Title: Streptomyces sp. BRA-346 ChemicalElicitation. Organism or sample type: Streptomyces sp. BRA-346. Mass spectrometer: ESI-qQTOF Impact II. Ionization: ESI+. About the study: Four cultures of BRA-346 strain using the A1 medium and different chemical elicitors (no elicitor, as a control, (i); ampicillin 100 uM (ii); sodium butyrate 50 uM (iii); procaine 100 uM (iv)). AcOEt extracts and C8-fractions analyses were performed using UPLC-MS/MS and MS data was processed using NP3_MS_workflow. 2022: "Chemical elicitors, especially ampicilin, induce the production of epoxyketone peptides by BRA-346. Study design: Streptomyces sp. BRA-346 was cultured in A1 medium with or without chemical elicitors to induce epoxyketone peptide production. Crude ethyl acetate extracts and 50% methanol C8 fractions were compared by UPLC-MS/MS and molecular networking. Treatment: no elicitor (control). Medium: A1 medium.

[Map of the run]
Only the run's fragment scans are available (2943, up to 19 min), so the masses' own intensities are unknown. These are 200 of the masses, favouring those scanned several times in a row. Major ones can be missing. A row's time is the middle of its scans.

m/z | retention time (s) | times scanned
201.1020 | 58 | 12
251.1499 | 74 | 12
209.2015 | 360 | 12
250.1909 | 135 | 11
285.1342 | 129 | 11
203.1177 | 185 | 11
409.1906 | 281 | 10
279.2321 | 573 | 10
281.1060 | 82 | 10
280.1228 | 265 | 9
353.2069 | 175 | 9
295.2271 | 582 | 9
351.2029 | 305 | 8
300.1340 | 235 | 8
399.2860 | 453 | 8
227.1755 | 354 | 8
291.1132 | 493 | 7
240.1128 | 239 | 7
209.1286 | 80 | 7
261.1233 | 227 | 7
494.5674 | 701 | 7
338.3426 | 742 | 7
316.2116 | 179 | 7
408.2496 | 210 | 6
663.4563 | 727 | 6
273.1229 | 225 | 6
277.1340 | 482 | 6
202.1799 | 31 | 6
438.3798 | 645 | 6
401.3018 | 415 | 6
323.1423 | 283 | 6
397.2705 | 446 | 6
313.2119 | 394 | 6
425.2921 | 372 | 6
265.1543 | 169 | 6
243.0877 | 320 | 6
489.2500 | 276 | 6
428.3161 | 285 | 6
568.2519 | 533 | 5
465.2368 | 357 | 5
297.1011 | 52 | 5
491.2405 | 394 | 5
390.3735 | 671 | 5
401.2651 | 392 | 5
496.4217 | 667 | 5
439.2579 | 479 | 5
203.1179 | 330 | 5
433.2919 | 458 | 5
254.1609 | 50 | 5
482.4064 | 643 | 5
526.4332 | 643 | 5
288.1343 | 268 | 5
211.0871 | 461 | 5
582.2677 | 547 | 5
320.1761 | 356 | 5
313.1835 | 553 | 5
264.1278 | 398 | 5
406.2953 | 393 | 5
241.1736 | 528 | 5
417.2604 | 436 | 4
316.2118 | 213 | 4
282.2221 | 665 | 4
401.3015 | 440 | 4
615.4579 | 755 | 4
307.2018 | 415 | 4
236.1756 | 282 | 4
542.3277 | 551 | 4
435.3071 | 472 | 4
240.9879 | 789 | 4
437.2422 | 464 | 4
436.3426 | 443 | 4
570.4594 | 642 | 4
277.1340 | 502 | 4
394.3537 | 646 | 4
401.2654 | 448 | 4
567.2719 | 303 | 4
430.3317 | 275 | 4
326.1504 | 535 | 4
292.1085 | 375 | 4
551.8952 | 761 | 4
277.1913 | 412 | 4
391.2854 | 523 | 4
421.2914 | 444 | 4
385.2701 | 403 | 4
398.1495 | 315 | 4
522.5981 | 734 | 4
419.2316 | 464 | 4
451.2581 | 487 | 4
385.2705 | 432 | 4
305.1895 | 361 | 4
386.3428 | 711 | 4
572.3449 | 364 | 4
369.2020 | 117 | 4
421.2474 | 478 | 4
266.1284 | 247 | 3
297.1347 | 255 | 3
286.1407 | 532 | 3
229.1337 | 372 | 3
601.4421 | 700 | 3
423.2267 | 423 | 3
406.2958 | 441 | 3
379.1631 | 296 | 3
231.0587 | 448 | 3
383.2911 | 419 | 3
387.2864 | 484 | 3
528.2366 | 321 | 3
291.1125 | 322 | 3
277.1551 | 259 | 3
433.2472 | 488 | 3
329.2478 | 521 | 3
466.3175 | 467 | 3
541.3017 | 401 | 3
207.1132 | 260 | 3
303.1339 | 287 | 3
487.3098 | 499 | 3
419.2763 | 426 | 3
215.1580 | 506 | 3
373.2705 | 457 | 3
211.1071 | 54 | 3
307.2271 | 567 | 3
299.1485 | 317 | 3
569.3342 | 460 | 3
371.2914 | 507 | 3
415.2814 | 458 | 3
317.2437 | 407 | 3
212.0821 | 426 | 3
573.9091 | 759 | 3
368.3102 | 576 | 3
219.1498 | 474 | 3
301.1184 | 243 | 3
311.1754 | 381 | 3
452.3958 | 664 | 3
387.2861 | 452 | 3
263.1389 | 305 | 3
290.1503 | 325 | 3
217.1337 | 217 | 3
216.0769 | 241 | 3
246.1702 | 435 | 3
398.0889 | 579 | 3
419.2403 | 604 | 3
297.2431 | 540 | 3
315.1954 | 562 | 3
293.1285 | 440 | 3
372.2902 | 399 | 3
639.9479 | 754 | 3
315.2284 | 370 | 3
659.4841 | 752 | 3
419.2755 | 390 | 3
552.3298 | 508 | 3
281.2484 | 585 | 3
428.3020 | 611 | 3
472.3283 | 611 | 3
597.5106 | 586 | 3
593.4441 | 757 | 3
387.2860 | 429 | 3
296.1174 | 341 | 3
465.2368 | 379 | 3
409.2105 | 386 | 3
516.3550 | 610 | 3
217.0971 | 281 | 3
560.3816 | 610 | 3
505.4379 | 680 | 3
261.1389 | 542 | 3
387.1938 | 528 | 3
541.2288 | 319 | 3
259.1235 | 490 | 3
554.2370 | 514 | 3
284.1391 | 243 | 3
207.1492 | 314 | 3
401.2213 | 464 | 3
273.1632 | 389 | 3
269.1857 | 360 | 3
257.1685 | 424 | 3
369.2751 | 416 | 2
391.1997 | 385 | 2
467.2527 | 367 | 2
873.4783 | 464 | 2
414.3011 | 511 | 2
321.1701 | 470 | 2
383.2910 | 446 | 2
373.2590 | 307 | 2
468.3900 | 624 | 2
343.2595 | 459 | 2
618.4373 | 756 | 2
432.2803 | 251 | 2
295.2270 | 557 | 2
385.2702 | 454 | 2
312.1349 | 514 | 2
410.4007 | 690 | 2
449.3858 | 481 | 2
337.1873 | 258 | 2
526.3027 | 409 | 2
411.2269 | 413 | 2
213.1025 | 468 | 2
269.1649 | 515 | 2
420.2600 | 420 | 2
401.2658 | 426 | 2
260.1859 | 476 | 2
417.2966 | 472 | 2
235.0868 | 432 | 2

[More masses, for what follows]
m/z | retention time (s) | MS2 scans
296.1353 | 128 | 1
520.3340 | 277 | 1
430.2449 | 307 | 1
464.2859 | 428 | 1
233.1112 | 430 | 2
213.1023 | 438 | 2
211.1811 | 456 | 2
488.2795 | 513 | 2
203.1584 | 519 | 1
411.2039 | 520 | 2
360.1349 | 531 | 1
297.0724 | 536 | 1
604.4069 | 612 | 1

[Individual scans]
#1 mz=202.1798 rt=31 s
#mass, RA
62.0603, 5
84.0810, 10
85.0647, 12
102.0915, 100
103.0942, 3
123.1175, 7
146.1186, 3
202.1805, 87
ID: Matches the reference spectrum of 4-Hydroxy-1-(2-hydroxyethyl)-2,2,6,6-tetramethylpiperidine. Formula C11H23NO2, ion [M+H]+, structure CC1(C)CC(O)CC(C)(C)N1CCO. A positional isomer or stereoisomer could give the same spectrum.
Peaks:
- 202.1805: C11H24NO2+ (precursor)
- 146.1186: C7H16NO2+ loss of C4H8
- 123.1175: C9H15+
- 102.0915: C5H12NO+ loss of C6H12O
- 85.0647: C5H9O+ loss of C6H15NO
- 84.0810: C5H10N+ tetrahydropyridinium (piperidine type)

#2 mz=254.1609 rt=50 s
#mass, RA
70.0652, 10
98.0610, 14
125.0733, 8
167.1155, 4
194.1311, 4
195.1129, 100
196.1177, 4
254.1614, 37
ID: Tentatively Verpacamide A, NC(N)=NCCCC1NC(=O)C2CCCN2C1=O or a related isomer (C11H19N5O2, [M+H]+). Class: Carboxylic acids and derivatives.
Peaks:
- 254.1614: C11H20N5O2+ (precursor)
- 195.1129: C10H15N2O2+ loss of CH5N3
- 98.0610: C5H8NO+ loss of C6H12N4O
- 70.0652: C4H8N+ loss of C7H12N4O2

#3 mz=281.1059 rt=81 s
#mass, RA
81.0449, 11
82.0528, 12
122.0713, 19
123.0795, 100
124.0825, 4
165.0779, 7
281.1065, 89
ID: Tentatively Cc1ncc(Cn2c(C)c(CCO)sc2=O)c(N)n1 (C12H16N4O2S, [M+H]+).
Candidates for C12H16N4O2S [M+H]+, with the chance of each:
- Cc1ncc(Cn2c(C)c(CCO)sc2=O)c(N)n1: 66%
- something else: 34%
Peaks:
- 281.1065: C12H17N4O2S+ (precursor)
- 165.0779: C7H9N4O+ loss of C5H8OS
- 123.0795: C6H9N3+•
- 122.0713: C6H8N3+ loss of C6H9NO2S
- 81.0449: C4H5N2+

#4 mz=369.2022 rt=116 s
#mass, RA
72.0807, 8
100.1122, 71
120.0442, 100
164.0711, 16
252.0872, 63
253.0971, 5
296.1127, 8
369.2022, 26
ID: [M+H]+ of C18H28N2O6, probably CCN(CC)CCOC(=O)c1ccc(NC2OCC(O)C(O)C2O)cc1. Class: Benzene and substituted derivatives.
Candidates for C18H28N2O6 [M+H]+, with the chance of each:
- CCN(CC)CCOC(=O)c1ccc(NC2OCC(O)C(O)C2O)cc1: 72%
- something else: 28%
Peaks:
- 369.2022: C18H29N2O6+ (precursor)
- 296.1127: C14H18NO6+ (piece *CCOC(=O)c1ccc(NC2OCC(O)C(O)C2O)cc1)
- 253.0971: C15H13N2O2+
- 252.0872: C12H14NO5+ (piece *C(=O)c1ccc(NC2OCC(O)C(O)C2O)cc1)
- 164.0711: C9H10NO2+
- 120.0442: C7H6NO+
- 100.1122: C6H14N+ (piece *CCN(CC)CC)
- 72.0807: C4H10N+ (piece *N(CC)CC)

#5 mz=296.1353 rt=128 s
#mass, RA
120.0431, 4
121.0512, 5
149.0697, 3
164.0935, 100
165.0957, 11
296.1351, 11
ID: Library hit: N6,N6-Dimethyladenosine; C12H17N5O4; [M+H]+; CN(C)c1ncnc2c1ncn2C1OC(CO)C(O)C1O. A positional isomer or stereoisomer could give the same spectrum. Compound class: Purine nucleosides.
Peaks:
- 296.1351: C12H18N5O4+ (precursor)
- 164.0935: C7H10N5+ (piece *n1cnc2c(N(C)C)ncnc21)
- 121.0512: C5H5N4+ loss of C7H13NO4

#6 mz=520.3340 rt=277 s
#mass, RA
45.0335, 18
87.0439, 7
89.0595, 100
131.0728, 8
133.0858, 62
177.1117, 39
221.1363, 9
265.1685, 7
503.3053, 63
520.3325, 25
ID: Best structure, with high confidence: undecaethylene glycol, OCCOCCOCCOCCOCCOCCOCCOCCOCCOCCOCCO (C22H46O12, [M+NH4]+). Class: Organooxygen compounds.
Candidates for C22H46O12 [M+NH4]+, with the chance of each:
- undecaethylene glycol, OCCOCCOCCOCCOCCOCCOCCOCCOCCOCCOCCO: 94%
- something else: 6%
Peaks:
- 520.3325: C22H50NO12+ (precursor)
- 133.0858: C6H13O3+ (piece *CCOCCOCCO)
- 89.0595: C4H9O2+ (piece *CCOCCO)
- 87.0439: C4H7O2+
- 45.0335: C2H5O+

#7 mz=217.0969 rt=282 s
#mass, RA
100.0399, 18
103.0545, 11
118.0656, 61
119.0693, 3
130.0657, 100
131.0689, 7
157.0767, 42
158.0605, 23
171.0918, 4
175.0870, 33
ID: [M+H]+ of C12H12N2O2, probably N-Acetyl-beta-oxotryptamine, CC(=O)NCC(=O)c1c[nH]c2ccccc12. Class: Indoles and derivatives.
Candidates for C12H12N2O2 [M+H]+, with the chance of each:
- N-Acetyl-beta-oxotryptamine, CC(=O)NCC(=O)c1c[nH]c2ccccc12: 71%
- N-[(1S)-1-(1H-indol-3-yl)-2-oxoethyl]acetamide, CC(=O)NC(C=O)c1c[nH]c2ccccc12: 4%
- something else: 25%
Peaks:
- 175.0870: C10H11N2O+ loss of C2H2O
- 158.0605: C10H8NO+ (piece *CC(=O)c1c[nH]c2ccccc12)
- 157.0767: C10H9N2+ loss of C2H4O2
- 130.0657: C9H8N+ indolylmethyl (quinolinium)
- 118.0656: C8H8N+ (piece *c1c[nH]c2ccccc12)
- 103.0545: C8H7+ loss of C4H6N2O2
- 100.0399: C4H6NO2+ (piece *C(=O)CNC(C)=O)

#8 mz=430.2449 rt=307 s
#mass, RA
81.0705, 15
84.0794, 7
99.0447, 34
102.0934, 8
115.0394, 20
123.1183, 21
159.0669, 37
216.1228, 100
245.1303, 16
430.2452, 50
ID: [M+H]+ of C21H35NO8, probably COC(=O)CCC(=O)OCCN1C(C)(C)CC(OC(=O)CCC(=O)OC)CC1(C)C.
Candidates for C21H35NO8 [M+H]+, with the chance of each:
- COC(=O)CCC(=O)OCCN1C(C)(C)CC(OC(=O)CCC(=O)OC)CC1(C)C: 76%
- something else: 24%
Peaks:
- 430.2452: C21H36NO8+ (precursor)
- 216.1228: C10H18NO4+
- 159.0669: C7H11O4+ (piece *CCOC(=O)CCC(=O)OC)
- 123.1183: C9H15+
- 115.0394: C5H7O3+ (piece *C(=O)CCC(=O)OC)
- 99.0447: C5H7O2+
- 81.0705: C6H9+

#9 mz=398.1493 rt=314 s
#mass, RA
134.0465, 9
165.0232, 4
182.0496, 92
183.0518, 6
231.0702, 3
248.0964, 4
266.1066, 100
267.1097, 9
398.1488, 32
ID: Tentatively 2-Methylthioribosyl-trans-zeatin, CSc1nc(NCC=C(C)CO)c2ncn(C3OC(CO)C(O)C3O)c2n1 (C16H23N5O5S, [M+H]+).
Candidates for C16H23N5O5S [M+H]+, with the chance of each:
- 2-Methylthioribosyl-trans-zeatin, CSc1nc(NCC=C(C)CO)c2ncn(C3OC(CO)C(O)C3O)c2n1: 70%
- something else: 30%
Peaks:
- 398.1488: C16H24N5O5S+ (precursor)
- 134.0465: C5H4N5+

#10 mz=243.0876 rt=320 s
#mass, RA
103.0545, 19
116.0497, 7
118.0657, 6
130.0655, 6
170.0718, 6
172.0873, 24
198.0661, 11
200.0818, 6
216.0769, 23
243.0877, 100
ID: [M+H]+ of lumichrome (C12H10N4O2); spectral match. Cc1cc2nc3[nH]c(=O)[nH]c(=O)c3nc2cc1C Isomers are not excluded.
Peaks:
- 243.0877: C12H11N4O2+ (precursor)
- 216.0769: C11H10N3O2+ loss of HCN
- 200.0818: C11H10N3O+ loss of HNCO
- 198.0661: C11H8N3O+ loss of CH3NO
- 172.0873: C10H10N3+ loss of C2HNO2
- 170.0718: C10H8N3+ loss of C2H3NO2
- 130.0655: C9H8N+ loss of C3H3N3O2
- 118.0657: C8H8N+ loss of C4H3N3O2
- 116.0497: C8H6N+ loss of C4H5N3O2
- 103.0545: C8H7+ loss of C4H4N4O2

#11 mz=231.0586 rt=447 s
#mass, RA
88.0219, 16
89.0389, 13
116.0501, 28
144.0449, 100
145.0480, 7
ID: Tentatively 3-(4,5-dihydro-1,3-thiazole-2-carbonyl)-1H-indole, O=C(C1=NCCS1)c1c[nH]c2ccccc12 (C12H10N2OS, [M+H]+).
Candidates for C12H10N2OS [M+H]+, with the chance of each:
- 3-(4,5-dihydro-1,3-thiazole-2-carbonyl)-1H-indole, O=C(C1=NCCS1)c1c[nH]c2ccccc12: 56%
- something else: 44%
Peaks:
- 144.0449: C9H6NO+ loss of C3H5NS
- 116.0501: C8H6N+ loss of C4H5NOS
- 89.0389: C7H5+ loss of C5H6N2OS
- 88.0219: C3H6NS+ loss of C9H5NO

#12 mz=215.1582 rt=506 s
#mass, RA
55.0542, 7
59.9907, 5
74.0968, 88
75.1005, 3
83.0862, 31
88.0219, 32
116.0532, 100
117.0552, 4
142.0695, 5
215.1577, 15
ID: [M+H]+ of C11H22N2S, probably 3-cyclohexyl-1,1-diethylthiourea, CCN(CC)C(=S)NC1CCCCC1.
Candidates for C11H22N2S [M+H]+, with the chance of each:
- 3-cyclohexyl-1,1-diethylthiourea, CCN(CC)C(=S)NC1CCCCC1: 76%
- something else: 24%
Peaks:
- 215.1577: C11H23N2S+ (precursor)
- 142.0695: C7H12NS+ (piece *C(=S)NC1CCCCC1)
- 116.0532: C5H10NS+ (piece *C(=S)N(CC)CC)
- 88.0219: C3H6NS+ loss of C8H17N
- 83.0862: C6H11+ (piece *C1CCCCC1)
- 74.0968: C4H12N+ (piece *N(CC)CC)
- 59.9907: CH2NS+ loss of C10H21N
- 55.0542: C4H7+ loss of C7H16N2S

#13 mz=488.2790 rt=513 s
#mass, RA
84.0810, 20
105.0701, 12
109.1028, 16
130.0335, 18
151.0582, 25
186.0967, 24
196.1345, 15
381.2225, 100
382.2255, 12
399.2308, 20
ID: [M+K]+ of C26H43NO5; probably Glycoursodeoxycholic acid, CC(CCC(=O)NCC(=O)O)C1CCC2C3C(O)CC4CC(O)CCC4(C)C3CCC12C or a near isomer. Another ion of the same compound would help confirm this.
Peaks:
- 399.2308: C23H36KO3+ loss of C3H7NO2
- 381.2225: C23H34KO2+ loss of C3H9NO3
- 196.1345: C11H18NO2+
- 105.0701: C8H9+
- 84.0810: C5H10N+

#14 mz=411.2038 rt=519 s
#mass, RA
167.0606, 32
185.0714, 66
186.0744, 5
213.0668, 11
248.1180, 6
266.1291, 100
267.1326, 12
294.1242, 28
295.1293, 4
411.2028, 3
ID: [M+H]+ of C22H26N4O4; probably CC(C)C(NC(=O)C(NC(=O)c1cc2c(cn1)[nH]c1ccccc12)C(C)C)C(=O)O or a near isomer.
Peaks:
- 411.2028: C22H27N4O4+ (precursor)
- 294.1242: C17H16N3O2+ loss of C5H11NO2
- 266.1291: C16H16N3O+ loss of C6H11NO3
- 248.1180: C16H14N3+ loss of C6H13NO4
- 213.0668: C12H9N2O2+ loss of C10H18N2O2
- 185.0714: C11H9N2O+
- 167.0606: C11H7N2+

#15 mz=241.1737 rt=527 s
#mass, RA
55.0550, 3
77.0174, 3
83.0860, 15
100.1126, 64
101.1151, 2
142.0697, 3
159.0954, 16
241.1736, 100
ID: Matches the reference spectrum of N,N'-Dicyclohexylthiourea. Formula C13H24N2S, ion [M+H]+, structure S=C(NC1CCCCC1)NC1CCCCC1.
Peaks:
- 241.1736: C13H25N2S+ (precursor)
- 159.0954: C7H15N2S+ (piece *NC(=S)NC1CCCCC1)
- 100.1126: C6H14N+ (piece *NC1CCCCC1)
- 83.0860: C6H11+ (piece *C1CCCCC1)
- 55.0550: C4H7+ loss of C9H18N2S

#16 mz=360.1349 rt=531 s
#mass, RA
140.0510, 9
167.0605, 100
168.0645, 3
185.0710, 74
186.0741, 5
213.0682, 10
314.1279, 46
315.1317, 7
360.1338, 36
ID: [M+H]+ of C21H17N3O3, probably O=C(NC(Cc1ccccc1)C(=O)O)c1nccc2c1[nH]c1ccccc12. Class: Carboxylic acids and derivatives.
Candidates for C21H17N3O3 [M+H]+, with the chance of each:
- O=C(NC(Cc1ccccc1)C(=O)O)c1nccc2c1[nH]c1ccccc12: 73%
- O=C(NC(Cc1ccccc1)C(=O)O)c1cc2c(cn1)[nH]c1ccccc12: 6%
- something else: 21%
Peaks:
- 360.1338: C21H18N3O3+ (precursor)
- 185.0710: C11H9N2O+ loss of C10H9NO2
- 167.0605: C11H7N2+ (piece *c1nccc2c1[nH]c1ccccc12)
- 140.0510: C10H6N+

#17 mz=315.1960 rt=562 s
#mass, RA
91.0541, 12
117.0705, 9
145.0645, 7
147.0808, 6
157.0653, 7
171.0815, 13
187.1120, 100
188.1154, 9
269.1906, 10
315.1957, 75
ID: Neutral formula C20H26O3 ([M+H]+); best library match 1,4a-dimethyl-9-oxo-7-propan-2-yl-3,4,10,10a-tetrahydro-2H-phenanthrene-1-carboxylic acid, SMILES CC(C)c1ccc2c(c1)C(=O)CC1C(C)(C(=O)O)CCCC21C.
Peaks:
- 315.1957: C20H27O3+ (precursor)
- 269.1906: C19H25O+ loss of CH2O2
- 187.1120: C13H15O+ loss of C7H12O2
- 171.0815: C12H11O+ loss of C8H16O2
- 157.0653: C11H9O+ loss of C9H18O2
- 147.0808: C10H11O+ loss of C10H16O2
- 145.0645: C10H9O+ loss of C10H18O2
- 117.0705: C9H9+ loss of C11H18O3
- 91.0541: C7H7+ benzyl/tropylium

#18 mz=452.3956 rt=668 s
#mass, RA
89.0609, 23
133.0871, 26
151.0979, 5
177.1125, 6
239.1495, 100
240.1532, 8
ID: [M+NH4]+ of C24H50O6; probably CCCCCCCCCCCCCCOCCOCCOCCOCCOCCO or a near isomer.
Peaks:
- 239.1495: C10H23O6+
- 151.0979: C6H15O4+

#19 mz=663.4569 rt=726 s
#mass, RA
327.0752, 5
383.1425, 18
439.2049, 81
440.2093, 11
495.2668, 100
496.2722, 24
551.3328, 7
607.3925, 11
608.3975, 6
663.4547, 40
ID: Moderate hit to Tris(2,4-di-tert-butylphenyl)phosphate, CC(C)(C)c1ccc(OP(=O)(Oc2ccc(C(C)(C)C)cc2C(C)(C)C)Oc2ccc(C(C)(C)C)cc2C(C)(C)C)c(C(C)(C)C)c1; C42H63O4P as [M+H]+. The formula is firmer than the structure.
Peaks:
- 663.4547: C42H64O4P+ (precursor)
- 607.3925: C38H56O4P+ loss of C4H8
- 551.3328: C34H48O4P+ loss of C8H16
- 495.2668: C30H40O4P+ loss of C12H24
- 439.2049: C26H32O4P+
- 383.1425: C22H24O4P+

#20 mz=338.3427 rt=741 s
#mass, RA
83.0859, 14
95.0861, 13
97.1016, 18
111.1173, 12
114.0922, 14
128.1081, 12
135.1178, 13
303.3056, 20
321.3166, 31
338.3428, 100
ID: [M+H]+ of FA 22:1 amide, C22H43NO; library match, given at the level the spectrum supports. (fatty acid amide).
Peaks:
- 338.3428: C22H44NO+ (precursor)
- 321.3166: C22H41O+ loss of NH3
- 303.3056: C22H39+ loss of H2O + NH3
- 135.1178: C10H15+
- 128.1081: C7H14NO+
- 114.0922: C6H12NO+
- 111.1173: C8H15+
- 97.1016: C7H13+
- 95.0861: C7H11+
- 83.0859: C6H11+

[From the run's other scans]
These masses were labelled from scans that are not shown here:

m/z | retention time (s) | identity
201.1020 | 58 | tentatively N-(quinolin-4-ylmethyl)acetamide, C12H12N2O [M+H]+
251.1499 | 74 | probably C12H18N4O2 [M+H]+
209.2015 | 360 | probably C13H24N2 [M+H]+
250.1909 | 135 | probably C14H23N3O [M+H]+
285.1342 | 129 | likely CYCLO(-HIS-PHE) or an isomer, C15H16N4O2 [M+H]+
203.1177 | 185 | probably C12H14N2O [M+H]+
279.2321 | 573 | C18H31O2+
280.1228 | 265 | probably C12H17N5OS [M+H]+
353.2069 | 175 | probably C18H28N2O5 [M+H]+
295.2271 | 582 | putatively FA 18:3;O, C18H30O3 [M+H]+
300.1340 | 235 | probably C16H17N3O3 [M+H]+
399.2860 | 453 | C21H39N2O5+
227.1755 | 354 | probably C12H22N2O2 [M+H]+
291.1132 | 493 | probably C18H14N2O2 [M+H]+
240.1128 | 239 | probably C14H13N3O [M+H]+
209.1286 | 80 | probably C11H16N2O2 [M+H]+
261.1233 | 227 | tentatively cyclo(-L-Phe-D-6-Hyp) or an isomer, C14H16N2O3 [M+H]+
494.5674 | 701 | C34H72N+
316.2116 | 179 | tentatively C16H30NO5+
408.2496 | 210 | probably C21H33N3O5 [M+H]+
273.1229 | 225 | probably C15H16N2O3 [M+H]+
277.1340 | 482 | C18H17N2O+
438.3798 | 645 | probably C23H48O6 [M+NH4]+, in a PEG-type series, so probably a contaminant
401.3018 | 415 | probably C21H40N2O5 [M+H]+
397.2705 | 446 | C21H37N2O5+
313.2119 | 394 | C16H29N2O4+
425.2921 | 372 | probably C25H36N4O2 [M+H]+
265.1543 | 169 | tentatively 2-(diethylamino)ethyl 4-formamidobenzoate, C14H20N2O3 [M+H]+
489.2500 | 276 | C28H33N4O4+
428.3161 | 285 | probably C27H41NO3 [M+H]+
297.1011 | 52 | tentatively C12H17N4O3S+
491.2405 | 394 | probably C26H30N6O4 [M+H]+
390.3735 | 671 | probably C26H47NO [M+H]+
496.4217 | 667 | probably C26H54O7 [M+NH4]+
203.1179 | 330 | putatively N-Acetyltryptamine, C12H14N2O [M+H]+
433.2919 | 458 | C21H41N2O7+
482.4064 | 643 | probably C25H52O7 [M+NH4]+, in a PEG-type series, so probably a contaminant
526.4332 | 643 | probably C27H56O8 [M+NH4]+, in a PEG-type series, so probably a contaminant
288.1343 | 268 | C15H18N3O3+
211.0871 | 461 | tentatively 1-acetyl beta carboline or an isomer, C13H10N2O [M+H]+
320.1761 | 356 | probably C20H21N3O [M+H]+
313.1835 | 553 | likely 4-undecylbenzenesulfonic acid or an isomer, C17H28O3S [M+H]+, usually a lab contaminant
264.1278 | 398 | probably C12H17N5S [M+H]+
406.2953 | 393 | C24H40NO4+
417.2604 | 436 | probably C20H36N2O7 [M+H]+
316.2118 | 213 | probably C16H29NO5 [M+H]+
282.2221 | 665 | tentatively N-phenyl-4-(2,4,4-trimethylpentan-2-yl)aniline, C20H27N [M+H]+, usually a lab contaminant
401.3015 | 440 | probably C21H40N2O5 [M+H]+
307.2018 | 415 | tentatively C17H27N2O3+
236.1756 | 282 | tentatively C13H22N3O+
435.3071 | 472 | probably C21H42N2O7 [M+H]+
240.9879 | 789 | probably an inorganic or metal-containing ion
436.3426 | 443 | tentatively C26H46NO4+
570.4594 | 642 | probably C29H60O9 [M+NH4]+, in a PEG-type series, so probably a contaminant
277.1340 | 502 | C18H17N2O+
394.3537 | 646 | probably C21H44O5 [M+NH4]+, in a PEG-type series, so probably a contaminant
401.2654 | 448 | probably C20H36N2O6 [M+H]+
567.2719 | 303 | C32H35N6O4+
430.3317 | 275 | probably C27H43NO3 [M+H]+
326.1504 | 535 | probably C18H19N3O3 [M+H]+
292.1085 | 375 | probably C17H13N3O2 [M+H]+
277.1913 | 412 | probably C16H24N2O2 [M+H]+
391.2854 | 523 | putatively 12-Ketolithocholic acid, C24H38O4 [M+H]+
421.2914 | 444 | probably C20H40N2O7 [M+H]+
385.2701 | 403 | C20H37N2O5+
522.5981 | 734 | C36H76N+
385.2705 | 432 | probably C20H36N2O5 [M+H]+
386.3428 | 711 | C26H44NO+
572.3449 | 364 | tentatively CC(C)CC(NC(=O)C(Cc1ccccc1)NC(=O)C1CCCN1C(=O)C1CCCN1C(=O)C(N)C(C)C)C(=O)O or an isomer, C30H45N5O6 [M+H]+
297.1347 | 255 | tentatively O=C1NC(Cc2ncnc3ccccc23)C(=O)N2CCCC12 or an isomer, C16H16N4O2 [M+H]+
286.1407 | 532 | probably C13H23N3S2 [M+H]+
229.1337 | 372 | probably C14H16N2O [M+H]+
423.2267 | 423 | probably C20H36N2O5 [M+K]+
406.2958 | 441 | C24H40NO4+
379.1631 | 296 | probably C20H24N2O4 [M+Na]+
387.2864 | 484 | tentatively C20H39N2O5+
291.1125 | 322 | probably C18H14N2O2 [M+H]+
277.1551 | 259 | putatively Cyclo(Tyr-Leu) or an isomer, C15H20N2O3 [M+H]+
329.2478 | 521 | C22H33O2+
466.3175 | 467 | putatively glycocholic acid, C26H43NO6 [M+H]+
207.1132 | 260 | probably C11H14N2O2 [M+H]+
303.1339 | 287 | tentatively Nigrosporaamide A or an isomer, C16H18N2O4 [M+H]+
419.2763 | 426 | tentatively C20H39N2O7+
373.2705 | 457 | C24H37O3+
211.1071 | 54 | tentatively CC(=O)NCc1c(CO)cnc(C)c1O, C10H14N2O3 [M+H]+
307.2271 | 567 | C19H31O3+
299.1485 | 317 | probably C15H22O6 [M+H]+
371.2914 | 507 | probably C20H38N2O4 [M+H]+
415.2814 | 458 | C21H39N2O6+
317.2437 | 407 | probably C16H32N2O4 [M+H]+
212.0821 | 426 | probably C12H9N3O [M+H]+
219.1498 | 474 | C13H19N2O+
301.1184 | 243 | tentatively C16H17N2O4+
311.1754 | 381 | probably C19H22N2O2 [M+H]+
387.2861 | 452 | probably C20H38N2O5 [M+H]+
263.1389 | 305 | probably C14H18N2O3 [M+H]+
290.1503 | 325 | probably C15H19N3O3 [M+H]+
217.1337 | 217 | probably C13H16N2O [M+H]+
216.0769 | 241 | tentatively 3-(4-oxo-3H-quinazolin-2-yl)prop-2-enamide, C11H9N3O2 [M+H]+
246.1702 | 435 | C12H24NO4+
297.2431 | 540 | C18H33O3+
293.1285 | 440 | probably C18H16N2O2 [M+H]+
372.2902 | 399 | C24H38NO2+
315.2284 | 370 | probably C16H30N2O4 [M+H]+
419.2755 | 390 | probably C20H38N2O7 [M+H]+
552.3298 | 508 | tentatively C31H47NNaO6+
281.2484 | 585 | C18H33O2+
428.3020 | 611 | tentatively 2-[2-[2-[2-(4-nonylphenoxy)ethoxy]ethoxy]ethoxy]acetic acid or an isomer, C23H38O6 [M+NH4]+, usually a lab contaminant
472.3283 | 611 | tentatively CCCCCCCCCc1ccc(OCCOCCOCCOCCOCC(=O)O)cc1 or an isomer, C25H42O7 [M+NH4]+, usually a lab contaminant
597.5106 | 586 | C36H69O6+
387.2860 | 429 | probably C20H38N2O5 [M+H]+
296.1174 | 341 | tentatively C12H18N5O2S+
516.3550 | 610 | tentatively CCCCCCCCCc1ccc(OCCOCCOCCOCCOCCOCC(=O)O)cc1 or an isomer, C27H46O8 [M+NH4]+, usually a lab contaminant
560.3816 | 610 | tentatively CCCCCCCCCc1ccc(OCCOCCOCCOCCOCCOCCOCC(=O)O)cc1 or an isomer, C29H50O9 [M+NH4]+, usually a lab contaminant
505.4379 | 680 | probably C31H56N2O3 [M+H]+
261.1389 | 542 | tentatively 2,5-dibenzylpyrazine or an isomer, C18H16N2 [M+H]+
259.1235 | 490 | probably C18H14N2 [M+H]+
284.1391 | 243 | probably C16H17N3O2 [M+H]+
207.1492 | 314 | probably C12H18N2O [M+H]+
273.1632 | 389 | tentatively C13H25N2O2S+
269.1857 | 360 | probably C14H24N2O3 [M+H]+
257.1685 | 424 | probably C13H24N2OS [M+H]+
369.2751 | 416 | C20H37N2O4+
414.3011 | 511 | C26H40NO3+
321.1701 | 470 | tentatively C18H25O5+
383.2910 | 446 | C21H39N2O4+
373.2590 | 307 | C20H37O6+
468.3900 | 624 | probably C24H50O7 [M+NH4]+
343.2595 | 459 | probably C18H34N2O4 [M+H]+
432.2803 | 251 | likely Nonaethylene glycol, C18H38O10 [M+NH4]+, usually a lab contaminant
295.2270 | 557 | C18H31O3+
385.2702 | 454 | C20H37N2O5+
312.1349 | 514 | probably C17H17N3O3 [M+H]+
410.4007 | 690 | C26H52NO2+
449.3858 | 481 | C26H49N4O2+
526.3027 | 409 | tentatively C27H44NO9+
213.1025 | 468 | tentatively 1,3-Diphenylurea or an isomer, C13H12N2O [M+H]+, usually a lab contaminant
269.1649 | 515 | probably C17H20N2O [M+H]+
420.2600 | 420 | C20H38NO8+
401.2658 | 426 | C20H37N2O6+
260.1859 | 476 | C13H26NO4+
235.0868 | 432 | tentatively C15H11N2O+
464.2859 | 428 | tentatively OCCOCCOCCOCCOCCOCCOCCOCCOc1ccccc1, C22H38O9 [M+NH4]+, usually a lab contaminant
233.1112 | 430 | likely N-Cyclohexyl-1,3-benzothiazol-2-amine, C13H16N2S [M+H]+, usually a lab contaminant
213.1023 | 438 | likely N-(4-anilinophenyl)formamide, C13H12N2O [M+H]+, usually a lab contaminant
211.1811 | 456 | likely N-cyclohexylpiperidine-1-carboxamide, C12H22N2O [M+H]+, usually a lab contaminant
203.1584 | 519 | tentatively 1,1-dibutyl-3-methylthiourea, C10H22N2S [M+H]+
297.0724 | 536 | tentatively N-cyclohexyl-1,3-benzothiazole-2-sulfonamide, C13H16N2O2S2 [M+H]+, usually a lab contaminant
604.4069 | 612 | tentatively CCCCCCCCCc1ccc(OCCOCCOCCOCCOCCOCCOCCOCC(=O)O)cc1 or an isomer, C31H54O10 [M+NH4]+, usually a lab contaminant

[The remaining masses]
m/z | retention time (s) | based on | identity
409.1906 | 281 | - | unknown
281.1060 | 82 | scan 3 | tentatively Cc1ncc(Cn2c(C)c(CCO)sc2=O)c(N)n1, C12H16N4O2S [M+H]+
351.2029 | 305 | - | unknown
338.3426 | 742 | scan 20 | putatively FA 22:1 amide, C22H43NO [M+H]+, usually a lab contaminant
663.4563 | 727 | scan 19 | tentatively Tris(2,4-di-tert-butylphenyl)phosphate or an isomer, C42H63O4P [M+H]+, usually a lab contaminant
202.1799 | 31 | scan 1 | putatively 4-Hydroxy-1-(2-hydroxyethyl)-2,2,6,6-tetramethylpiperidine, C11H23NO2 [M+H]+, usually a lab contaminant
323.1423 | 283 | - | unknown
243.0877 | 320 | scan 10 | putatively lumichrome, C12H10N4O2 [M+H]+
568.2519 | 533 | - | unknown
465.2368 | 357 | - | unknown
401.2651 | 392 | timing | probably [M+H-H2O]+ of the molecule that gives 419.2755 (C20H38N2O7)
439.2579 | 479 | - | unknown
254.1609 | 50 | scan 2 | tentatively Verpacamide A or an isomer, C11H19N5O2 [M+H]+
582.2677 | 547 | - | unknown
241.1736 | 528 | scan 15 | putatively N,N'-Dicyclohexylthiourea, C13H24N2S [M+H]+, usually a lab contaminant
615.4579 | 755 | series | probably an ethoxylated polymer, one of a series 44.026 Da apart in neutral mass
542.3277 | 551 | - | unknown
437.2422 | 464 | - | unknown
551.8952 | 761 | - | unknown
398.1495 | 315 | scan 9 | tentatively 2-Methylthioribosyl-trans-zeatin, C16H23N5O5S [M+H]+
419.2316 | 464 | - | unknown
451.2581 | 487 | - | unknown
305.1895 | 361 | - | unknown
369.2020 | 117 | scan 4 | likely CCN(CC)CCOC(=O)c1ccc(NC2OCC(O)C(O)C2O)cc1, C18H28N2O6 [M+H]+
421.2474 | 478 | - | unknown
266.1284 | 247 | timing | probably [M+H-H2O]+ of the molecule that gives 284.1391 (C16H17N3O2)
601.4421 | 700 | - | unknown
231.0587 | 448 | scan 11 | tentatively 3-(4,5-dihydro-1,3-thiazole-2-carbonyl)-1H-indole, C12H10N2OS [M+H]+
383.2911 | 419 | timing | probably [M+H-H2O]+ of the molecule that gives 401.3018 (C21H40N2O5)
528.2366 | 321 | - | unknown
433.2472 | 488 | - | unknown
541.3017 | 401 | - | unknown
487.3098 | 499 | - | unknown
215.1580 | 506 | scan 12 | likely 3-cyclohexyl-1,1-diethylthiourea, C11H22N2S [M+H]+, usually a lab contaminant
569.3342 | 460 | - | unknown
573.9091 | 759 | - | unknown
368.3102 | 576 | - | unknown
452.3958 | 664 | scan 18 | likely CCCCCCCCCCCCCCOCCOCCOCCOCCOCCO or an isomer, C24H50O6 [M+NH4]+, usually a lab contaminant
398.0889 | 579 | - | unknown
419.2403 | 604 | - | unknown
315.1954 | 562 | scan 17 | putatively 1,4a-dimethyl-9-oxo-7-propan-2-yl-3,4,10,10a-tetrahydro-2H-phenanthrene-1-carboxylic acid, C20H26O3 [M+H]+
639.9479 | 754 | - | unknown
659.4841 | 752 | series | probably an ethoxylated polymer, one of a series 44.026 Da apart in neutral mass
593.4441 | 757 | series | probably an ethoxylated polymer, one of a series 44.026 Da apart in neutral mass
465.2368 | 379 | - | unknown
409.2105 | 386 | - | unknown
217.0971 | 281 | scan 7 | likely N-Acetyl-beta-oxotryptamine, C12H12N2O2 [M+H]+
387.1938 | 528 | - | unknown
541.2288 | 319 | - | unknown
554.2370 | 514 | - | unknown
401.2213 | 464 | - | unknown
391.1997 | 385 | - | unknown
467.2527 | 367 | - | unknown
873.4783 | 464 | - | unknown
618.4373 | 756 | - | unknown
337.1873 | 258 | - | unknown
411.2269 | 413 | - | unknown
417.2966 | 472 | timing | probably [M+H-H2O]+ of the molecule that gives 435.3071 (C21H42N2O7)
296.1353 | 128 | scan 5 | putatively N6,N6-Dimethyladenosine, C12H17N5O4 [M+H]+
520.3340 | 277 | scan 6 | undecaethylene glycol, C22H46O12 [M+NH4]+, usually a lab contaminant
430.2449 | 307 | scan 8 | likely COC(=O)CCC(=O)OCCN1C(C)(C)CC(OC(=O)CCC(=O)OC)CC1(C)C, C21H35NO8 [M+H]+, usually a lab contaminant
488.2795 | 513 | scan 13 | likely Glycoursodeoxycholic acid or an isomer, C26H43NO5 [M+K]+
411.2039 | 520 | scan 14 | likely CC(C)C(NC(=O)C(NC(=O)c1cc2c(cn1)[nH]c1ccccc12)C(C)C)C(=O)O or an isomer, C22H26N4O4 [M+H]+
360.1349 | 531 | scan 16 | likely O=C(NC(Cc1ccccc1)C(=O)O)c1nccc2c1[nH]c1ccccc12, C21H17N3O3 [M+H]+

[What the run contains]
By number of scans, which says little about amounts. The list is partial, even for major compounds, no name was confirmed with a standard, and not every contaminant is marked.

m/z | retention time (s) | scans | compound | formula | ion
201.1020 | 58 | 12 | tentatively N-(quinolin-4-ylmethyl)acetamide | C12H12N2O | [M+H]+
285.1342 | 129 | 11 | likely CYCLO(-HIS-PHE) or an isomer | C15H16N4O2 | [M+H]+
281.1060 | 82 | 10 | tentatively Cc1ncc(Cn2c(C)c(CCO)sc2=O)c(N)n1 | C12H16N4O2S | [M+H]+
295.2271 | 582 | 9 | putatively FA 18:3;O | C18H30O3 | [M+H]+
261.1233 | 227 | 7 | tentatively cyclo(-L-Phe-D-6-Hyp) or an isomer | C14H16N2O3 | [M+H]+
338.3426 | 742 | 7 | putatively FA 22:1 amide, usually a lab contaminant | C22H43NO | [M+H]+
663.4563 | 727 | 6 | tentatively Tris(2,4-di-tert-butylphenyl)phosphate or an isomer, usually a lab contaminant | C42H63O4P | [M+H]+
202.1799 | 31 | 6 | putatively 4-Hydroxy-1-(2-hydroxyethyl)-2,2,6,6-tetramethylpiperidine, usually a lab contaminant | C11H23NO2 | [M+H]+
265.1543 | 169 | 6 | tentatively 2-(diethylamino)ethyl 4-formamidobenzoate | C14H20N2O3 | [M+H]+
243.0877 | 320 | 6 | putatively lumichrome | C12H10N4O2 | [M+H]+
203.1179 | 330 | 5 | putatively N-Acetyltryptamine | C12H14N2O | [M+H]+
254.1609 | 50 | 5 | tentatively Verpacamide A or an isomer | C11H19N5O2 | [M+H]+
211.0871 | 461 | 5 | tentatively 1-acetyl beta carboline or an isomer | C13H10N2O | [M+H]+
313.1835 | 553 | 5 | likely 4-undecylbenzenesulfonic acid or an isomer, usually a lab contaminant | C17H28O3S | [M+H]+
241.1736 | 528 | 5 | putatively N,N'-Dicyclohexylthiourea, usually a lab contaminant | C13H24N2S | [M+H]+
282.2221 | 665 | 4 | tentatively N-phenyl-4-(2,4,4-trimethylpentan-2-yl)aniline, usually a lab contaminant | C20H27N | [M+H]+
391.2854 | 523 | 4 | putatively 12-Ketolithocholic acid | C24H38O4 | [M+H]+
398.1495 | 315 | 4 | tentatively 2-Methylthioribosyl-trans-zeatin | C16H23N5O5S | [M+H]+
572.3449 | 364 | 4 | tentatively CC(C)CC(NC(=O)C(Cc1ccccc1)NC(=O)C1CCCN1C(=O)C1CCCN1C(=O)C(N)C(C)C)C(=O)O or an isomer | C30H45N5O6 | [M+H]+
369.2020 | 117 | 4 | likely CCN(CC)CCOC(=O)c1ccc(NC2OCC(O)C(O)C2O)cc1 | C18H28N2O6 | [M+H]+
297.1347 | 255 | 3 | tentatively O=C1NC(Cc2ncnc3ccccc23)C(=O)N2CCCC12 or an isomer | C16H16N4O2 | [M+H]+
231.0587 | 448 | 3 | tentatively 3-(4,5-dihydro-1,3-thiazole-2-carbonyl)-1H-indole | C12H10N2OS | [M+H]+
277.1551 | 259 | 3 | putatively Cyclo(Tyr-Leu) or an isomer | C15H20N2O3 | [M+H]+
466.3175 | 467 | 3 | putatively glycocholic acid | C26H43NO6 | [M+H]+
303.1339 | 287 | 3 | tentatively Nigrosporaamide A or an isomer | C16H18N2O4 | [M+H]+
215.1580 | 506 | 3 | likely 3-cyclohexyl-1,1-diethylthiourea, usually a lab contaminant | C11H22N2S | [M+H]+
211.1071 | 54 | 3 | tentatively CC(=O)NCc1c(CO)cnc(C)c1O | C10H14N2O3 | [M+H]+
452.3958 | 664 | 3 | likely CCCCCCCCCCCCCCOCCOCCOCCOCCOCCO or an isomer, usually a lab contaminant | C24H50O6 | [M+NH4]+
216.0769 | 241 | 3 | tentatively 3-(4-oxo-3H-quinazolin-2-yl)prop-2-enamide | C11H9N3O2 | [M+H]+
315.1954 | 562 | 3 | putatively 1,4a-dimethyl-9-oxo-7-propan-2-yl-3,4,10,10a-tetrahydro-2H-phenanthrene-1-carboxylic acid | C20H26O3 | [M+H]+
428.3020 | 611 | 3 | tentatively 2-[2-[2-[2-(4-nonylphenoxy)ethoxy]ethoxy]ethoxy]acetic acid or an isomer, usually a lab contaminant | C23H38O6 | [M+NH4]+
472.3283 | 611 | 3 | tentatively CCCCCCCCCc1ccc(OCCOCCOCCOCCOCC(=O)O)cc1 or an isomer, usually a lab contaminant | C25H42O7 | [M+NH4]+
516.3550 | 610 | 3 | tentatively CCCCCCCCCc1ccc(OCCOCCOCCOCCOCCOCC(=O)O)cc1 or an isomer, usually a lab contaminant | C27H46O8 | [M+NH4]+
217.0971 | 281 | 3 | likely N-Acetyl-beta-oxotryptamine | C12H12N2O2 | [M+H]+
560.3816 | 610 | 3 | tentatively CCCCCCCCCc1ccc(OCCOCCOCCOCCOCCOCCOCC(=O)O)cc1 or an isomer, usually a lab contaminant | C29H50O9 | [M+NH4]+
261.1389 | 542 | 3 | tentatively 2,5-dibenzylpyrazine or an isomer | C18H16N2 | [M+H]+
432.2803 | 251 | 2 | likely Nonaethylene glycol, usually a lab contaminant | C18H38O10 | [M+NH4]+
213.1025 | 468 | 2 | tentatively 1,3-Diphenylurea or an isomer, usually a lab contaminant | C13H12N2O | [M+H]+
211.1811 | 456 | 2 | likely N-cyclohexylpiperidine-1-carboxamide, usually a lab contaminant | C12H22N2O | [M+H]+
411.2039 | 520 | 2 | likely CC(C)C(NC(=O)C(NC(=O)c1cc2c(cn1)[nH]c1ccccc12)C(C)C)C(=O)O or an isomer | C22H26N4O4 | [M+H]+
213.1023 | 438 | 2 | likely N-(4-anilinophenyl)formamide, usually a lab contaminant | C13H12N2O | [M+H]+
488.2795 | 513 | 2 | likely Glycoursodeoxycholic acid or an isomer | C26H43NO5 | [M+K]+
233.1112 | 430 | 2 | likely N-Cyclohexyl-1,3-benzothiazol-2-amine, usually a lab contaminant | C13H16N2S | [M+H]+
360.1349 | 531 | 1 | likely O=C(NC(Cc1ccccc1)C(=O)O)c1nccc2c1[nH]c1ccccc12 | C21H17N3O3 | [M+H]+
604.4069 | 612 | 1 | tentatively CCCCCCCCCc1ccc(OCCOCCOCCOCCOCCOCCOCCOCC(=O)O)cc1 or an isomer, usually a lab contaminant | C31H54O10 | [M+NH4]+
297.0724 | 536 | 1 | tentatively N-cyclohexyl-1,3-benzothiazole-2-sulfonamide, usually a lab contaminant | C13H16N2O2S2 | [M+H]+
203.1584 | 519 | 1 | tentatively 1,1-dibutyl-3-methylthiourea | C10H22N2S | [M+H]+
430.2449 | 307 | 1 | likely COC(=O)CCC(=O)OCCN1C(C)(C)CC(OC(=O)CCC(=O)OC)CC1(C)C, usually a lab contaminant | C21H35NO8 | [M+H]+
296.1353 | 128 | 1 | putatively N6,N6-Dimethyladenosine | C12H17N5O4 | [M+H]+
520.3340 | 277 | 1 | undecaethylene glycol, usually a lab contaminant | C22H46O12 | [M+NH4]+
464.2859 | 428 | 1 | tentatively OCCOCCOCCOCCOCCOCCOCCOCCOc1ccccc1, usually a lab contaminant | C22H38O9 | [M+NH4]+